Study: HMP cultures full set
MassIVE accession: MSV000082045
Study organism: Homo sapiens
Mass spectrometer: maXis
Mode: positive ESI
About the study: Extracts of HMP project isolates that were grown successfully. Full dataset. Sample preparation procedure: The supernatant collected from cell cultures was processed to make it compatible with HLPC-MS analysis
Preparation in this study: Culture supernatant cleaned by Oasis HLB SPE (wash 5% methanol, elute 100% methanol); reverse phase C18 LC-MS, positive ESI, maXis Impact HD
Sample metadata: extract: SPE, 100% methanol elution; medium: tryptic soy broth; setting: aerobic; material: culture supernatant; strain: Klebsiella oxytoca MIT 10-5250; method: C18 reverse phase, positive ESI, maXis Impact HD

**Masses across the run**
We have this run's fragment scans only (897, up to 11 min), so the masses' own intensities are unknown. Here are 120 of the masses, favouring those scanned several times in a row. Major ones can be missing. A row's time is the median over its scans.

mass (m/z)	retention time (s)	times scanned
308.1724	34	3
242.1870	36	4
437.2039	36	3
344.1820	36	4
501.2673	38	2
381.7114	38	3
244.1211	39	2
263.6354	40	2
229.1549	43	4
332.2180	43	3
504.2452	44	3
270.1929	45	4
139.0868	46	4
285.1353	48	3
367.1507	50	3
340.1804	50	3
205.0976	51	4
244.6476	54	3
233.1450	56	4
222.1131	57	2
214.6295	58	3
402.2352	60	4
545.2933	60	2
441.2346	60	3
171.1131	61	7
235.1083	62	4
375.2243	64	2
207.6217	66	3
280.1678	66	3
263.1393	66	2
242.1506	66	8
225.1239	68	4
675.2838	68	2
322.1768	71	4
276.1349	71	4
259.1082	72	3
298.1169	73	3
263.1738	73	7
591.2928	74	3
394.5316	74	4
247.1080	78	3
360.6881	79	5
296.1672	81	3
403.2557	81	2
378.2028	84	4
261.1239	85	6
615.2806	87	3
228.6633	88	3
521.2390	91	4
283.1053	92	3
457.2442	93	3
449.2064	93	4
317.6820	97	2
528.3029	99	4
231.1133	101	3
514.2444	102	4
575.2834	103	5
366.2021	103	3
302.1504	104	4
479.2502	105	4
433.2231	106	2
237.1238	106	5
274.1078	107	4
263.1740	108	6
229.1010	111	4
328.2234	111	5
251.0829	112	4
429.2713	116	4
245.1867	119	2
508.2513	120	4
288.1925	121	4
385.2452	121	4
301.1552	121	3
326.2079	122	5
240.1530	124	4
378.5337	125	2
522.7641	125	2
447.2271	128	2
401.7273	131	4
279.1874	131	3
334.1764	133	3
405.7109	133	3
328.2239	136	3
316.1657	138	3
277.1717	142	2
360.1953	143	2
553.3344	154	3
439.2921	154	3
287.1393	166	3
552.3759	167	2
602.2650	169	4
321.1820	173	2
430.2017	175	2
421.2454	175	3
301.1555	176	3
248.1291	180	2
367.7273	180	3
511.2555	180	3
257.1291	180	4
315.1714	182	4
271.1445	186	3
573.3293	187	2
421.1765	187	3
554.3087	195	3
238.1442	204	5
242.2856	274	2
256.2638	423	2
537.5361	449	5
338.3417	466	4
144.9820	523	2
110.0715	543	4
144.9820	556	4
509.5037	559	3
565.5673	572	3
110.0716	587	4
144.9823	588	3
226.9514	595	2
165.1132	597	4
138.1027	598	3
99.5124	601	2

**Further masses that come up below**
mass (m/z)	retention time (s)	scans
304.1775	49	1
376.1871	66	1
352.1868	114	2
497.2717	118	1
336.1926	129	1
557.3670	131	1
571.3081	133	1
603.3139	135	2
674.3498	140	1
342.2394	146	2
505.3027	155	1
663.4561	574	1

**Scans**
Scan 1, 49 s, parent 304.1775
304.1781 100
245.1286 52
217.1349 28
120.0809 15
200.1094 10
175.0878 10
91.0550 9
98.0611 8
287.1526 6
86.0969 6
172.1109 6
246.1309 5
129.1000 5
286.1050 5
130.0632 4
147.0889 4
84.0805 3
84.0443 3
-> [M+H]+ of C15H21N5O2; probably N=C(N)NCCCC1NC(=O)C(Cc2ccccc2)NC1=O or a near isomer. Confidence 0.72. Class: Carboxylic acids and derivatives.
Peaks:
- 304.1781: precursor
- 245.1286: C14H17N2O2+ (loss of CH5N3)
- 172.1109: C12H14N+ (loss of C3H8N4O2)
- 120.0809: C8H10N+ (loss of C7H12N4O2)
- 91.0550: C7H7+
- 86.0969: C5H12N+
- 84.0805: C5H10N+
- 84.0443: C4H6NO+

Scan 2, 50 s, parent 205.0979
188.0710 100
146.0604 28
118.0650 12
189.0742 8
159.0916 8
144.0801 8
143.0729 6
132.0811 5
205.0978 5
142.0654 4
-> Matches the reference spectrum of Tryptophan. Formula C11H12N2O2, ion [M+H]+, structure NC(Cc1c[nH]c2ccccc12)C(=O)O. Could also be O=C(O)CNCc1c[nH]c2ccccc12. Belongs to Indoles and derivatives.
Peaks:
- 205.0978: precursor
- 188.0710: C11H10NO2+ (loss of NH3)
- 159.0916: C10H11N2+ (loss of CH2O2)
- 146.0604: C9H8NO+ (loss of C2H5NO)
- 144.0801: C10H10N+ (loss of CH3NO2)
- 142.0654: C10H8N+ (loss of CH5NO2)
- 132.0811: C9H10N+ (loss of C2H3NO2)
- 118.0650: C8H8N+ (loss of C3H5NO2)

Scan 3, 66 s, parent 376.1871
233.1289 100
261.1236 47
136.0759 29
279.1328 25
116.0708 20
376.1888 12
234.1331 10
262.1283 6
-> [M+H]+ of C19H25N3O5; probably Pro-Tyr-Pro, O=C(NC(Cc1ccc(O)cc1)C(=O)N1CCCC1C(=O)O)C1CCCN1 or a near isomer. Confidence 0.74.
Peaks:
- 376.1888: precursor
- 279.1328: C14H19N2O4+ (loss of C5H7NO)
- 261.1236: C14H17N2O3+ (loss of C5H9NO2)
- 233.1289: C13H17N2O2+ (loss of C6H9NO3)
- 136.0759: C8H10NO+
- 116.0708: C5H10NO2+

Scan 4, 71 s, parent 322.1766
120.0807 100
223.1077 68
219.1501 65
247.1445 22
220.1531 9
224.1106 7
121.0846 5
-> [M+H]+ of C16H23N3O4; probably Val-Phe-Gly, CC(C)C(N)C(=O)NC(Cc1ccccc1)C(=O)NCC(=O)O or a near isomer. Confidence 0.79. Class: Polypeptides.
Peaks:
- 247.1445: C14H19N2O2+ (loss of C2H5NO2)
- 223.1077: C11H15N2O3+ (loss of C5H9NO)
- 219.1501: C13H19N2O+ (loss of C3H5NO3)
- 120.0807: C8H10N+

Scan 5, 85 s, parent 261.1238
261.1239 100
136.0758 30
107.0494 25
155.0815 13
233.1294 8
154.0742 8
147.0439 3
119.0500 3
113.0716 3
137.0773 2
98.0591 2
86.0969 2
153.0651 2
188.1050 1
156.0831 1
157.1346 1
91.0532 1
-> C14H16N2O3, [M+H]+: cyclo(tyrosyl-prolyl) or an isomer (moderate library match). O=C1C(Cc2ccc(O)cc2)N=C(O)C2CCCN12.
Peaks:
- 261.1239: precursor
- 233.1294: C13H17N2O2+ (loss of CO)
- 188.1050: C12H14NO+ (loss of C2H3NO2)
- 155.0815: C7H11N2O2+ (loss of C7H6O)
- 154.0742: C7H10N2O2+•
- 153.0651: C7H9N2O2+ (loss of C7H8O)
- 147.0439: C9H7O2+ (loss of C5H10N2O)
- 136.0758: C8H10NO+ (loss of C6H7NO2)
- 119.0500: C8H7O+ (loss of C6H10N2O2)
- 113.0716: C5H9N2O+ (loss of C9H8O2)
- 107.0494: C7H7O+ (loss of C7H10N2O2)
- 98.0591: C5H8NO+ (loss of C9H9NO2)
- 91.0532: C7H7+ (loss of C7H10N2O3)

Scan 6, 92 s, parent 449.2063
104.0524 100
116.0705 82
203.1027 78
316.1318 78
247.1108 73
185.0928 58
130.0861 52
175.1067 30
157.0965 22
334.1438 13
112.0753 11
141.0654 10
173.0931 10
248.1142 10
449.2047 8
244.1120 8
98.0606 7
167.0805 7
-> [M+H]+ of C18H32N4O7S; probably CSCCC(NC(=O)C(NC(=O)C(N)C(C)O)C(C)O)C(=O)N1CCCC1C(=O)O or a near isomer. Confidence 0.78. Class: Carboxylic acids and derivatives.
Peaks:
- 449.2047: precursor
- 316.1318: C13H22N3O4S+ (loss of C5H11NO3)
- 247.1108: C10H19N2O3S+
- 203.1027: C8H15N2O4+
- 185.0928: C8H13N2O3+
- 175.1067: C7H15N2O3+
- 167.0805: C8H11N2O2+
- 157.0965: C7H13N2O2+
- 141.0654: C6H9N2O2+
- 130.0861: C6H12NO2+
- 116.0705: C5H10NO2+
- 112.0753: C6H10NO+
- 104.0524: C4H10NS+
- 98.0606: C5H8NO+

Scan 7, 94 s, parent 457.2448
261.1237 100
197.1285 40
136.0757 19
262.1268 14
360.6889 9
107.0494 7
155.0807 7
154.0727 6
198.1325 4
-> [M+H]+ of C24H32N4O5; a weak lead is Mabetailiamide, CC(C)C1NC(=O)C2CCCN2C(=O)C(Cc2ccc(O)cc2)NC(=O)C2CCCN2C1=O or something close to it. Confidence 0.60.
Peaks:
- 261.1237: C14H17N2O3+ (loss of C10H16N2O2)
- 197.1285: C10H17N2O2+
- 155.0807: C7H11N2O2+
- 136.0757: C8H10NO+
- 107.0494: C7H7O+

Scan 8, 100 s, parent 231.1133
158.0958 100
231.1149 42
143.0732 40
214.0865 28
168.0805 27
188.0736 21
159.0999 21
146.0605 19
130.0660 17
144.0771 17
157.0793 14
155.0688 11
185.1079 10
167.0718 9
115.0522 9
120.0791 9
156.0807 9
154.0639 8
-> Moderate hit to Tetrahydroharman-3-carboxylic acid, CC1NC(C(=O)O)Cc2c1[nH]c1ccccc21; C13H14N2O2 as [M+H]+. The formula is firmer than the structure. Class: Harmala alkaloids.
Peaks:
- 231.1149: precursor
- 214.0865: C13H12NO2+ (loss of NH3)
- 168.0805: C12H10N+ (loss of CH5NO2)
- 158.0958: C11H12N+ (loss of C2H3NO2)
- 154.0639: C11H8N+ (loss of C2H7NO2)
- 146.0605: C9H8NO+ (loss of C4H7NO)
- 143.0732: C10H9N+•
- 130.0660: C9H8N+ (loss of C4H7NO2)

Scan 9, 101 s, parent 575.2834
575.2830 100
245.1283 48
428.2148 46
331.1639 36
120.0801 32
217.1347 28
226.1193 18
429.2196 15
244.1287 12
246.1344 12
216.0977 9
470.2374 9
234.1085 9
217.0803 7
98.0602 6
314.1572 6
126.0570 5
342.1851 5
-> [M+H]+ of C27H38N6O8; probably NC(=O)CCC(NC(=O)C1CCCN1C(=O)C1CCCN1C(=O)C(N)Cc1ccccc1)C(=O)NC(CO)C(=O)O or a near isomer. Confidence 0.75. Class: Polypeptides.
Peaks:
- 575.2830: precursor
- 470.2374: C24H32N5O5+ (loss of C3H7NO3)
- 331.1639: C18H23N2O4+
- 245.1283: C14H17N2O2+
- 244.1287: C10H18N3O4+
- 234.1085: C8H16N3O5+
- 217.0803: C8H13N2O5+
- 216.0977: C8H14N3O4+
- 120.0801: C8H10N+
- 98.0602: C5H8NO+

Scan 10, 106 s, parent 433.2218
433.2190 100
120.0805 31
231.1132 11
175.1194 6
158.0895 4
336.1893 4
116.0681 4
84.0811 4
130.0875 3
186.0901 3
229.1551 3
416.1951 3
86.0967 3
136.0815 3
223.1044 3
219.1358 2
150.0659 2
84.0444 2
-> [M+H]+ of C20H28N6O5; a weak lead is PyroGlu-Phe-Arg, NC(N)=NCCCC(NC(=O)C(Cc1ccccc1)NC(=O)C1CCC(=O)N1)C(=O)O or something close to it. This scan alone may not settle the call. Confidence 0.55.
Peaks:
- 433.2190: precursor
- 231.1132: C13H15N2O2+
- 229.1551: C11H21N2O3+
- 223.1044: C6H15N4O5+
- 186.0901: C12H12NO+
- 175.1194: C6H15N4O2+
- 150.0659: C7H8N3O+
- 120.0805: C8H10N+
- 86.0967: C5H12N+
- 84.0811: C5H10N+
- 84.0444: C4H6NO+

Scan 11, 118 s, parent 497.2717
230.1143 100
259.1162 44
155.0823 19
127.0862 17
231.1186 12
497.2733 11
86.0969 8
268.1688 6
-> [M+H]+ of C22H36N6O7; a weak lead is CCC(C)C(NC(=O)C1CCCN1C(=O)CN)C(=O)N1CCCC1C(=O)NC(CC(N)=O)C(=O)O or something close to it. Confidence 0.52.
Peaks:
- 497.2733: precursor
- 268.1688: C18H22NO+
- 155.0823: C7H11N2O2+
- 127.0862: C6H11N2O+
- 86.0969: C5H12N+

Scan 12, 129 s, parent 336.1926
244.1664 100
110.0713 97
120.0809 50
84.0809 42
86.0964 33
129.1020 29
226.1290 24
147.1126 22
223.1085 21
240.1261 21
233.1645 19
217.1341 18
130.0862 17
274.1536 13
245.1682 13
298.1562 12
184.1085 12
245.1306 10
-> [M+H]+ of C17H25N3O4; a weak lead is Leu-Phe-Gly, CC(C)CC(N)C(=O)NC(Cc1ccccc1)C(=O)NCC(=O)O or something close to it. Confidence 0.51. Class: Polypeptides. This scan alone may not settle the call.
Structure candidates for C17H25N3O4 [M+H]+, most likely first:
- 31% Leu-Phe-Gly, CC(C)CC(N)C(=O)NC(Cc1ccccc1)C(=O)NCC(=O)O
- 5% Ile-Phe-Gly, CCC(C)C(N)C(=O)NC(Cc1ccccc1)C(=O)NCC(=O)O
- 64% not listed
Peaks:
- 274.1536: C15H20N3O2+ (loss of C2H6O2)
- 240.1261: C15H16N2O+•
- 233.1645: C14H21N2O+ (loss of C3H5NO3)
- 226.1290: C11H18N2O3+•
- 223.1085: C11H15N2O3+ (loss of C6H11NO)
- 217.1341: C13H17N2O+ (loss of C4H9NO3)
- 184.1085: C8H14N3O2+ (loss of C9H12O2)
- 147.1126: C6H15N2O2+ (loss of C11H11NO2)
- 130.0862: C6H12NO2+
- 129.1020: C6H13N2O+
- 120.0809: C8H10N+
- 110.0713: C5H8N3+
- 86.0964: C5H12N+
- 84.0809: C5H10N+

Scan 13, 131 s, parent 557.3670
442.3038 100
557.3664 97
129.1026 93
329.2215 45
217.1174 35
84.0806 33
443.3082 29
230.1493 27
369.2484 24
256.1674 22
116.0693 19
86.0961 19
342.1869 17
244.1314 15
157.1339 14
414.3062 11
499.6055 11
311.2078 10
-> [M+H]+ of C26H48N6O7; a weak lead is CCC(C)C(NC(=O)C(NC(=O)C(CCCCN)NC(=O)C(N)C(C)O)C(C)C)C(=O)N1CCCC1C(=O)O or something close to it. Confidence 0.51.
Peaks:
- 557.3664: precursor
- 414.3062: C20H40N5O4+ (loss of C6H9NO3)
- 369.2484: C18H33N4O4+ (loss of C8H16N2O3)
- 244.1314: C15H18NO2+
- 230.1493: C10H20N3O3+
- 157.1339: C8H17N2O+
- 129.1026: C6H13N2O+
- 86.0961: C5H12N+
- 84.0806: C5H10N+

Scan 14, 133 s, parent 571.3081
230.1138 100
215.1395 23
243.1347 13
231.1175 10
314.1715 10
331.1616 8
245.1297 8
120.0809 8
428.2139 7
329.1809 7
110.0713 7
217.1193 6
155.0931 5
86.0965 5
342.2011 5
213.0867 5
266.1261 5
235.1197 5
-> [M+H]+ of C25H42N6O9; a weak lead is CCC(C)C(NC(=O)C(N)CCC(=O)O)C(=O)NC(C(=O)N1CCCC1C(=O)NC(CC(N)=O)C(=O)O)C(C)C or something close to it. Confidence 0.51.
Structure candidates for C25H42N6O9 [M+H]+, most likely first:
- 13% CCC(C)C(NC(=O)C(N)CCC(=O)O)C(=O)NC(C(=O)N1CCCC1C(=O)NC(CC(N)=O)C(=O)O)C(C)C
- 87% not listed
Peaks:
- 342.2011: C16H28N3O5+
- 230.1138: C9H16N3O4+
- 215.1395: C10H19N2O3+
- 155.0931: C6H11N4O+
- 120.0809: C8H10N+
- 110.0713: C5H8N3+
- 86.0965: C5H12N+

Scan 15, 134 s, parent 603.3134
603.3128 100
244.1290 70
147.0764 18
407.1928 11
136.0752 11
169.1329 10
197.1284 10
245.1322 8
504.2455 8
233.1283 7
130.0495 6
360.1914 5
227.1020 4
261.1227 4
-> [M+H]+ of C29H42N6O8; probably CC(C)C(N)C(=O)N1CCCC1C(=O)NC(Cc1ccc(O)cc1)C(=O)N1CCCC1C(=O)NC(CCC(N)=O)C(=O)O or a near isomer. Confidence 0.78. Class: Polypeptides.
Peaks:
- 603.3128: precursor
- 504.2455: C24H34N5O7+ (loss of C5H9NO)
- 360.1914: C19H26N3O4+
- 261.1227: C14H17N2O3+
- 244.1290: C10H18N3O4+
- 233.1283: C13H17N2O2+
- 197.1284: C10H17N2O2+
- 169.1329: C9H17N2O+
- 147.0764: C5H11N2O3+
- 136.0752: C8H10NO+
- 130.0495: C5H8NO3+

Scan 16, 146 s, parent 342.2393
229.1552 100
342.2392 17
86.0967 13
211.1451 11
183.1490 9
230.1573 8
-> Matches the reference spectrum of diprotin A. Formula C17H31N3O4, ion [M+H]+, structure CCC(C)C(N)C(=O)N1CCCC1C(=O)NC(C(=O)O)C(C)CC. No standard was run, so an isomer is possible. Compound class: Carboxylic acids and derivatives.
Peaks:
- 342.2392: precursor
- 229.1552: C11H21N2O3+ (loss of C6H11NO)
- 211.1451: C11H19N2O2+ (loss of C6H13NO2)
- 183.1490: C10H19N2O+ (loss of C7H13NO3)
- 86.0967: C5H12N+

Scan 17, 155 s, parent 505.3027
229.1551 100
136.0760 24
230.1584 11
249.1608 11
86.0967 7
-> [M+H]+ of C26H40N4O6; a weak lead is CCC(C)C(NC(=O)C1CCCN1C(=O)C(NC(=O)C(N)Cc1ccc(O)cc1)C(C)CC)C(=O)O or something close to it. Confidence 0.53. Class: Polypeptides.
Structure candidates for C26H40N4O6 [M+H]+, most likely first:
- 38% CCC(C)C(NC(=O)C1CCCN1C(=O)C(NC(=O)C(N)Cc1ccc(O)cc1)C(C)CC)C(=O)O
- 3% CCC(C)C(NC(=O)C1CCCN1C(=O)C(CC(C)C)NC(=O)C(N)Cc1ccc(O)cc1)C(=O)O (in silico)
- 3% CCC(C)C(NC(=O)C(N)Cc1ccc(O)cc1)C(=O)N1CCCC1C(=O)NC(CC(C)C)C(=O)O (in silico)
- 56% not listed
Peaks:
- 249.1608: C14H21N2O2+
- 229.1551: C11H21N2O3+
- 136.0760: C8H10NO+
- 86.0967: C5H12N+

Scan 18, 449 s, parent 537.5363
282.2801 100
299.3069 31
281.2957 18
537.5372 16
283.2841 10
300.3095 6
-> [M+H]+ of C34H68N2O2; a weak lead is N-[2-(hexadecanoylamino)ethyl]hexadecanamide, CCCCCCCCCCCCCCCC(=O)NCCNC(=O)CCCCCCCCCCCCCCC or something close to it. Confidence 0.68.
Peaks:
- 537.5372: precursor
- 299.3069: C18H39N2O+
- 282.2801: C18H36NO+
- 281.2957: C18H37N2+

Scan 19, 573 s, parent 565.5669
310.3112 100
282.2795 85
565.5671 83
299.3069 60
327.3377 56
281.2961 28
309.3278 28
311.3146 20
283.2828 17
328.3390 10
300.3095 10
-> [M+H]+ of C36H72N2O2; probably N-[2-(hexadecanoylamino)ethyl]octadecanamide, CCCCCCCCCCCCCCCCCC(=O)NCCNC(=O)CCCCCCCCCCCCCCC or a near isomer. Confidence 0.73. Class: Fatty Acyls.
Peaks:
- 565.5671: precursor
- 327.3377: C20H43N2O+
- 310.3112: C20H40NO+
- 309.3278: C20H41N2+
- 299.3069: C18H39N2O+
- 282.2795: C18H36NO+
- 281.2961: C18H37N2+

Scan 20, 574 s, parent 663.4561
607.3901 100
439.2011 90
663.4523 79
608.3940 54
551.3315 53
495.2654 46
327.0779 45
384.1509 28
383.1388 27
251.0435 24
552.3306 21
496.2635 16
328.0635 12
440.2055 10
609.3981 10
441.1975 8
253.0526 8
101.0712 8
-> Formula C42H63O4P, ion [M+H]+. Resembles Tris(2,4-di-tert-butylphenyl)phosphate (CC(C)(C)c1ccc(OP(=O)(Oc2ccc(C(C)(C)C)cc2C(C)(C)C)Oc2ccc(C(C)(C)C)cc2C(C)(C)C)c(C(C)(C)C)c1) but not peak for peak; possibly an isomer. (Organic acids and derivatives / Organic phosphoric acids and derivatives).
Peaks:
- 663.4523: precursor
- 608.3940: C38H57O4P+•
- 607.3901: C38H56O4P+ (loss of C4H8)
- 552.3306: C34H49O4P+•
- 495.2654: C30H40O4P+ (loss of C12H24)
- 439.2011: C26H32O4P+
- 383.1388: C22H24O4P+

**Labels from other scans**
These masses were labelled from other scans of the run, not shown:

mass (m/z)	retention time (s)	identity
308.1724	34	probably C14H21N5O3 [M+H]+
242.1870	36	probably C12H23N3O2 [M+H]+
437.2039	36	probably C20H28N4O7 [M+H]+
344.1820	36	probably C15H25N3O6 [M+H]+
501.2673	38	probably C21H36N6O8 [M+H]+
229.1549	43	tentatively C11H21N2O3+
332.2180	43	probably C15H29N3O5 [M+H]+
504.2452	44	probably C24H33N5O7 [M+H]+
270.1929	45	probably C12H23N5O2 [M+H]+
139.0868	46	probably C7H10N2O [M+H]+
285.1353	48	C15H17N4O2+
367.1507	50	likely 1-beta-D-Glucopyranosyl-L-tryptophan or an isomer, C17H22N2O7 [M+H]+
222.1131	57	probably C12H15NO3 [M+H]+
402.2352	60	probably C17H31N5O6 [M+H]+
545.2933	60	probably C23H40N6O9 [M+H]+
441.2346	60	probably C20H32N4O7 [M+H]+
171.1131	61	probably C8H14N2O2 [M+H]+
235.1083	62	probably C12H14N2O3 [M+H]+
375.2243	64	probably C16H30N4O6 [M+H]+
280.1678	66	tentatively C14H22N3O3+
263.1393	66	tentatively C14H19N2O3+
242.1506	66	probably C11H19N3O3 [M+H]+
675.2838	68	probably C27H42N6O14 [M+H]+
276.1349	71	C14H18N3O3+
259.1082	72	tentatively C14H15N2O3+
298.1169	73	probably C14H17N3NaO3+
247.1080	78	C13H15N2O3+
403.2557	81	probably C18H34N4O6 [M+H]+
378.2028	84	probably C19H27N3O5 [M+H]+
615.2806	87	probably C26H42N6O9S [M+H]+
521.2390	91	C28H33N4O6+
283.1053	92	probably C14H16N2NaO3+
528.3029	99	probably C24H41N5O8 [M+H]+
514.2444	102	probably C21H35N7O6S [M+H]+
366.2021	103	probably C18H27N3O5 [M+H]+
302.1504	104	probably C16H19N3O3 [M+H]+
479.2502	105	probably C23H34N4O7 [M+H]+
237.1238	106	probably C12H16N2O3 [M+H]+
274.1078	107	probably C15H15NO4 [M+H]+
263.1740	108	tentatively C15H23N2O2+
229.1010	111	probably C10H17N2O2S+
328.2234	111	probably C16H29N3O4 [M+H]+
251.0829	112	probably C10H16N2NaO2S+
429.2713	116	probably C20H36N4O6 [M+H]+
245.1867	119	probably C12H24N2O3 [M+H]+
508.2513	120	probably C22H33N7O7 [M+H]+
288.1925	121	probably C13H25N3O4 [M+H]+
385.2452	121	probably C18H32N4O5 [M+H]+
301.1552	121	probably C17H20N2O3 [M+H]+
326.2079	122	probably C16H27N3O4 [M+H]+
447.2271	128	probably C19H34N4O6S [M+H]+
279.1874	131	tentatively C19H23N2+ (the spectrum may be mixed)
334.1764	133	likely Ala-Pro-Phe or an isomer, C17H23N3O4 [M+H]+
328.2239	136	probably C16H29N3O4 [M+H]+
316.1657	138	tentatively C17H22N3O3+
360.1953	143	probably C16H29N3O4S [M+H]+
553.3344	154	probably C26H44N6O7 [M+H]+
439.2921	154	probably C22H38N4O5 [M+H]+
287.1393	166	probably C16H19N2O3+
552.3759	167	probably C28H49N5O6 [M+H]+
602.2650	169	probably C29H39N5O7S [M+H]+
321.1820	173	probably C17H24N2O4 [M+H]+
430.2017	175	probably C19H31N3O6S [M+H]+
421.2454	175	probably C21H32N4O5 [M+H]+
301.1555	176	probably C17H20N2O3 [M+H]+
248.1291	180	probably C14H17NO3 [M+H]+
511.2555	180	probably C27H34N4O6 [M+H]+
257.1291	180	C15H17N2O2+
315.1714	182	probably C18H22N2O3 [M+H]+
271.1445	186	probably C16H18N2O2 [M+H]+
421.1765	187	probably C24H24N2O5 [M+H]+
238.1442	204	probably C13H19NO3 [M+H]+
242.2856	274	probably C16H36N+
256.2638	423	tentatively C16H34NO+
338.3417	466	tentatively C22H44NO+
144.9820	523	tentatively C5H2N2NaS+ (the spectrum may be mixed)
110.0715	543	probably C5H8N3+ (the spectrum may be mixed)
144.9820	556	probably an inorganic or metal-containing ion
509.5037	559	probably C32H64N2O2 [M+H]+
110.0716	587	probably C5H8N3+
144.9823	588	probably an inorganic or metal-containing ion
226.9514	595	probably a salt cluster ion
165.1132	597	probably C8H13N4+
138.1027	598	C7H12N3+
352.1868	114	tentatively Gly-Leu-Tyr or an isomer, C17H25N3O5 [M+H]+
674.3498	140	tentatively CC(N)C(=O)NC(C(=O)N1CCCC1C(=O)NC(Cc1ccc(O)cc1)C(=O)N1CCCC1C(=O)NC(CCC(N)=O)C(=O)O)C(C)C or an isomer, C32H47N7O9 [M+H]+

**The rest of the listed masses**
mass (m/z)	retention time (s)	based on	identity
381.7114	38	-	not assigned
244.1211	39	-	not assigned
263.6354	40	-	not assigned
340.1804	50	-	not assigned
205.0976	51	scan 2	putatively Tryptophan or an isomer, C11H12N2O2 [M+H]+
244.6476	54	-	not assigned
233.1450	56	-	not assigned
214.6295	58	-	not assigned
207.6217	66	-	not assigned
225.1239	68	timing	probably [M+H-NH3]+ of the molecule that gives 242.1506 (C11H19N3O3)
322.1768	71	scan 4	likely Val-Phe-Gly or an isomer, C16H23N3O4 [M+H]+
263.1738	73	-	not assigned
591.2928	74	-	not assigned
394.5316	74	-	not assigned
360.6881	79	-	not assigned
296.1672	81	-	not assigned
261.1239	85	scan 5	tentatively cyclo(tyrosyl-prolyl) or an isomer, C14H16N2O3 [M+H]+
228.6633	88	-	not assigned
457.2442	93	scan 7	tentatively Mabetailiamide or an isomer, C24H32N4O5 [M+H]+
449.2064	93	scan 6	likely CSCCC(NC(=O)C(NC(=O)C(N)C(C)O)C(C)O)C(=O)N1CCCC1C(=O)O or an isomer, C18H32N4O7S [M+H]+
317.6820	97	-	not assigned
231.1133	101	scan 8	tentatively Tetrahydroharman-3-carboxylic acid or an isomer, C13H14N2O2 [M+H]+
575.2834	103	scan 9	likely NC(=O)CCC(NC(=O)C1CCCN1C(=O)C1CCCN1C(=O)C(N)Cc1ccccc1)C(=O)NC(CO)C(=O)O or an isomer, C27H38N6O8 [M+H]+
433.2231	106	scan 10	tentatively PyroGlu-Phe-Arg or an isomer, C20H28N6O5 [M+H]+
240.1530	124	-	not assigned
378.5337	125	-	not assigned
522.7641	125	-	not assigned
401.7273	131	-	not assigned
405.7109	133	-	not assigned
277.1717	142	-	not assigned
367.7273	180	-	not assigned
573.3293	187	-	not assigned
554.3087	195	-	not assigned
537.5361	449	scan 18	tentatively N-[2-(hexadecanoylamino)ethyl]hexadecanamide or an isomer, C34H68N2O2 [M+H]+, usually a lab contaminant
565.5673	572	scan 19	likely N-[2-(hexadecanoylamino)ethyl]octadecanamide or an isomer, C36H72N2O2 [M+H]+, usually a lab contaminant
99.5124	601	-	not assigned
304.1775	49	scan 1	likely N=C(N)NCCCC1NC(=O)C(Cc2ccccc2)NC1=O or an isomer, C15H21N5O2 [M+H]+
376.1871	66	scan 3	likely Pro-Tyr-Pro or an isomer, C19H25N3O5 [M+H]+
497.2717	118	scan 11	tentatively CCC(C)C(NC(=O)C1CCCN1C(=O)CN)C(=O)N1CCCC1C(=O)NC(CC(N)=O)C(=O)O or an isomer, C22H36N6O7 [M+H]+
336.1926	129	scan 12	tentatively Leu-Phe-Gly or an isomer, C17H25N3O4 [M+H]+
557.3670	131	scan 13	tentatively CCC(C)C(NC(=O)C(NC(=O)C(CCCCN)NC(=O)C(N)C(C)O)C(C)C)C(=O)N1CCCC1C(=O)O or an isomer, C26H48N6O7 [M+H]+
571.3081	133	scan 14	tentatively CCC(C)C(NC(=O)C(N)CCC(=O)O)C(=O)NC(C(=O)N1CCCC1C(=O)NC(CC(N)=O)C(=O)O)C(C)C or an isomer, C25H42N6O9 [M+H]+
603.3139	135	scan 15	likely CC(C)C(N)C(=O)N1CCCC1C(=O)NC(Cc1ccc(O)cc1)C(=O)N1CCCC1C(=O)NC(CCC(N)=O)C(=O)O or an isomer, C29H42N6O8 [M+H]+
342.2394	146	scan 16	putatively diprotin A or an isomer, C17H31N3O4 [M+H]+
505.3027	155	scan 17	tentatively CCC(C)C(NC(=O)C1CCCN1C(=O)C(NC(=O)C(N)Cc1ccc(O)cc1)C(C)CC)C(=O)O or an isomer, C26H40N4O6 [M+H]+
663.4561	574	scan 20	tentatively Tris(2,4-di-tert-butylphenyl)phosphate or an isomer, C42H63O4P [M+H]+, usually a lab contaminant

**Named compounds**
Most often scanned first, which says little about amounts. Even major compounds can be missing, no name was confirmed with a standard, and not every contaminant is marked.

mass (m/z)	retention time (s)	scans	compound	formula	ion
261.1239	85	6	tentatively cyclo(tyrosyl-prolyl) or an isomer	C14H16N2O3	[M+H]+
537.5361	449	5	tentatively N-[2-(hexadecanoylamino)ethyl]hexadecanamide or an isomer, usually a lab contaminant	C34H68N2O2	[M+H]+
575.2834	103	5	likely NC(=O)CCC(NC(=O)C1CCCN1C(=O)C1CCCN1C(=O)C(N)Cc1ccccc1)C(=O)NC(CO)C(=O)O or an isomer	C27H38N6O8	[M+H]+
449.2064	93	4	likely CSCCC(NC(=O)C(NC(=O)C(N)C(C)O)C(C)O)C(=O)N1CCCC1C(=O)O or an isomer	C18H32N4O7S	[M+H]+
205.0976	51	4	putatively Tryptophan or an isomer	C11H12N2O2	[M+H]+
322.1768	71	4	likely Val-Phe-Gly or an isomer	C16H23N3O4	[M+H]+
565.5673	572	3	likely N-[2-(hexadecanoylamino)ethyl]octadecanamide or an isomer, usually a lab contaminant	C36H72N2O2	[M+H]+
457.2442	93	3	tentatively Mabetailiamide or an isomer	C24H32N4O5	[M+H]+
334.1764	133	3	likely Ala-Pro-Phe or an isomer	C17H23N3O4	[M+H]+
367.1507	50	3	likely 1-beta-D-Glucopyranosyl-L-tryptophan or an isomer	C17H22N2O7	[M+H]+
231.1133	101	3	tentatively Tetrahydroharman-3-carboxylic acid or an isomer	C13H14N2O2	[M+H]+
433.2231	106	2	tentatively PyroGlu-Phe-Arg or an isomer	C20H28N6O5	[M+H]+
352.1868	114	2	tentatively Gly-Leu-Tyr or an isomer	C17H25N3O5	[M+H]+
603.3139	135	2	likely CC(C)C(N)C(=O)N1CCCC1C(=O)NC(Cc1ccc(O)cc1)C(=O)N1CCCC1C(=O)NC(CCC(N)=O)C(=O)O or an isomer	C29H42N6O8	[M+H]+
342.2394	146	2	putatively diprotin A or an isomer	C17H31N3O4	[M+H]+
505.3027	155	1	tentatively CCC(C)C(NC(=O)C1CCCN1C(=O)C(NC(=O)C(N)Cc1ccc(O)cc1)C(C)CC)C(=O)O or an isomer	C26H40N4O6	[M+H]+
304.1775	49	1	likely N=C(N)NCCCC1NC(=O)C(Cc2ccccc2)NC1=O or an isomer	C15H21N5O2	[M+H]+
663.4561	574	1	tentatively Tris(2,4-di-tert-butylphenyl)phosphate or an isomer, usually a lab contaminant	C42H63O4P	[M+H]+
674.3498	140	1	tentatively CC(N)C(=O)NC(C(=O)N1CCCC1C(=O)NC(Cc1ccc(O)cc1)C(=O)N1CCCC1C(=O)NC(CCC(N)=O)C(=O)O)C(C)C or an isomer	C32H47N7O9	[M+H]+
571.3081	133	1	tentatively CCC(C)C(NC(=O)C(N)CCC(=O)O)C(=O)NC(C(=O)N1CCCC1C(=O)NC(CC(N)=O)C(=O)O)C(C)C or an isomer	C25H42N6O9	[M+H]+
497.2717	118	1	tentatively CCC(C)C(NC(=O)C1CCCN1C(=O)CN)C(=O)N1CCCC1C(=O)NC(CC(N)=O)C(=O)O or an isomer	C22H36N6O7	[M+H]+
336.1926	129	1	tentatively Leu-Phe-Gly or an isomer	C17H25N3O4	[M+H]+
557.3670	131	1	tentatively CCC(C)C(NC(=O)C(NC(=O)C(CCCCN)NC(=O)C(N)C(C)O)C(C)C)C(=O)N1CCCC1C(=O)O or an isomer	C26H48N6O7	[M+H]+
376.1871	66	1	likely Pro-Tyr-Pro or an isomer	C19H25N3O5	[M+H]+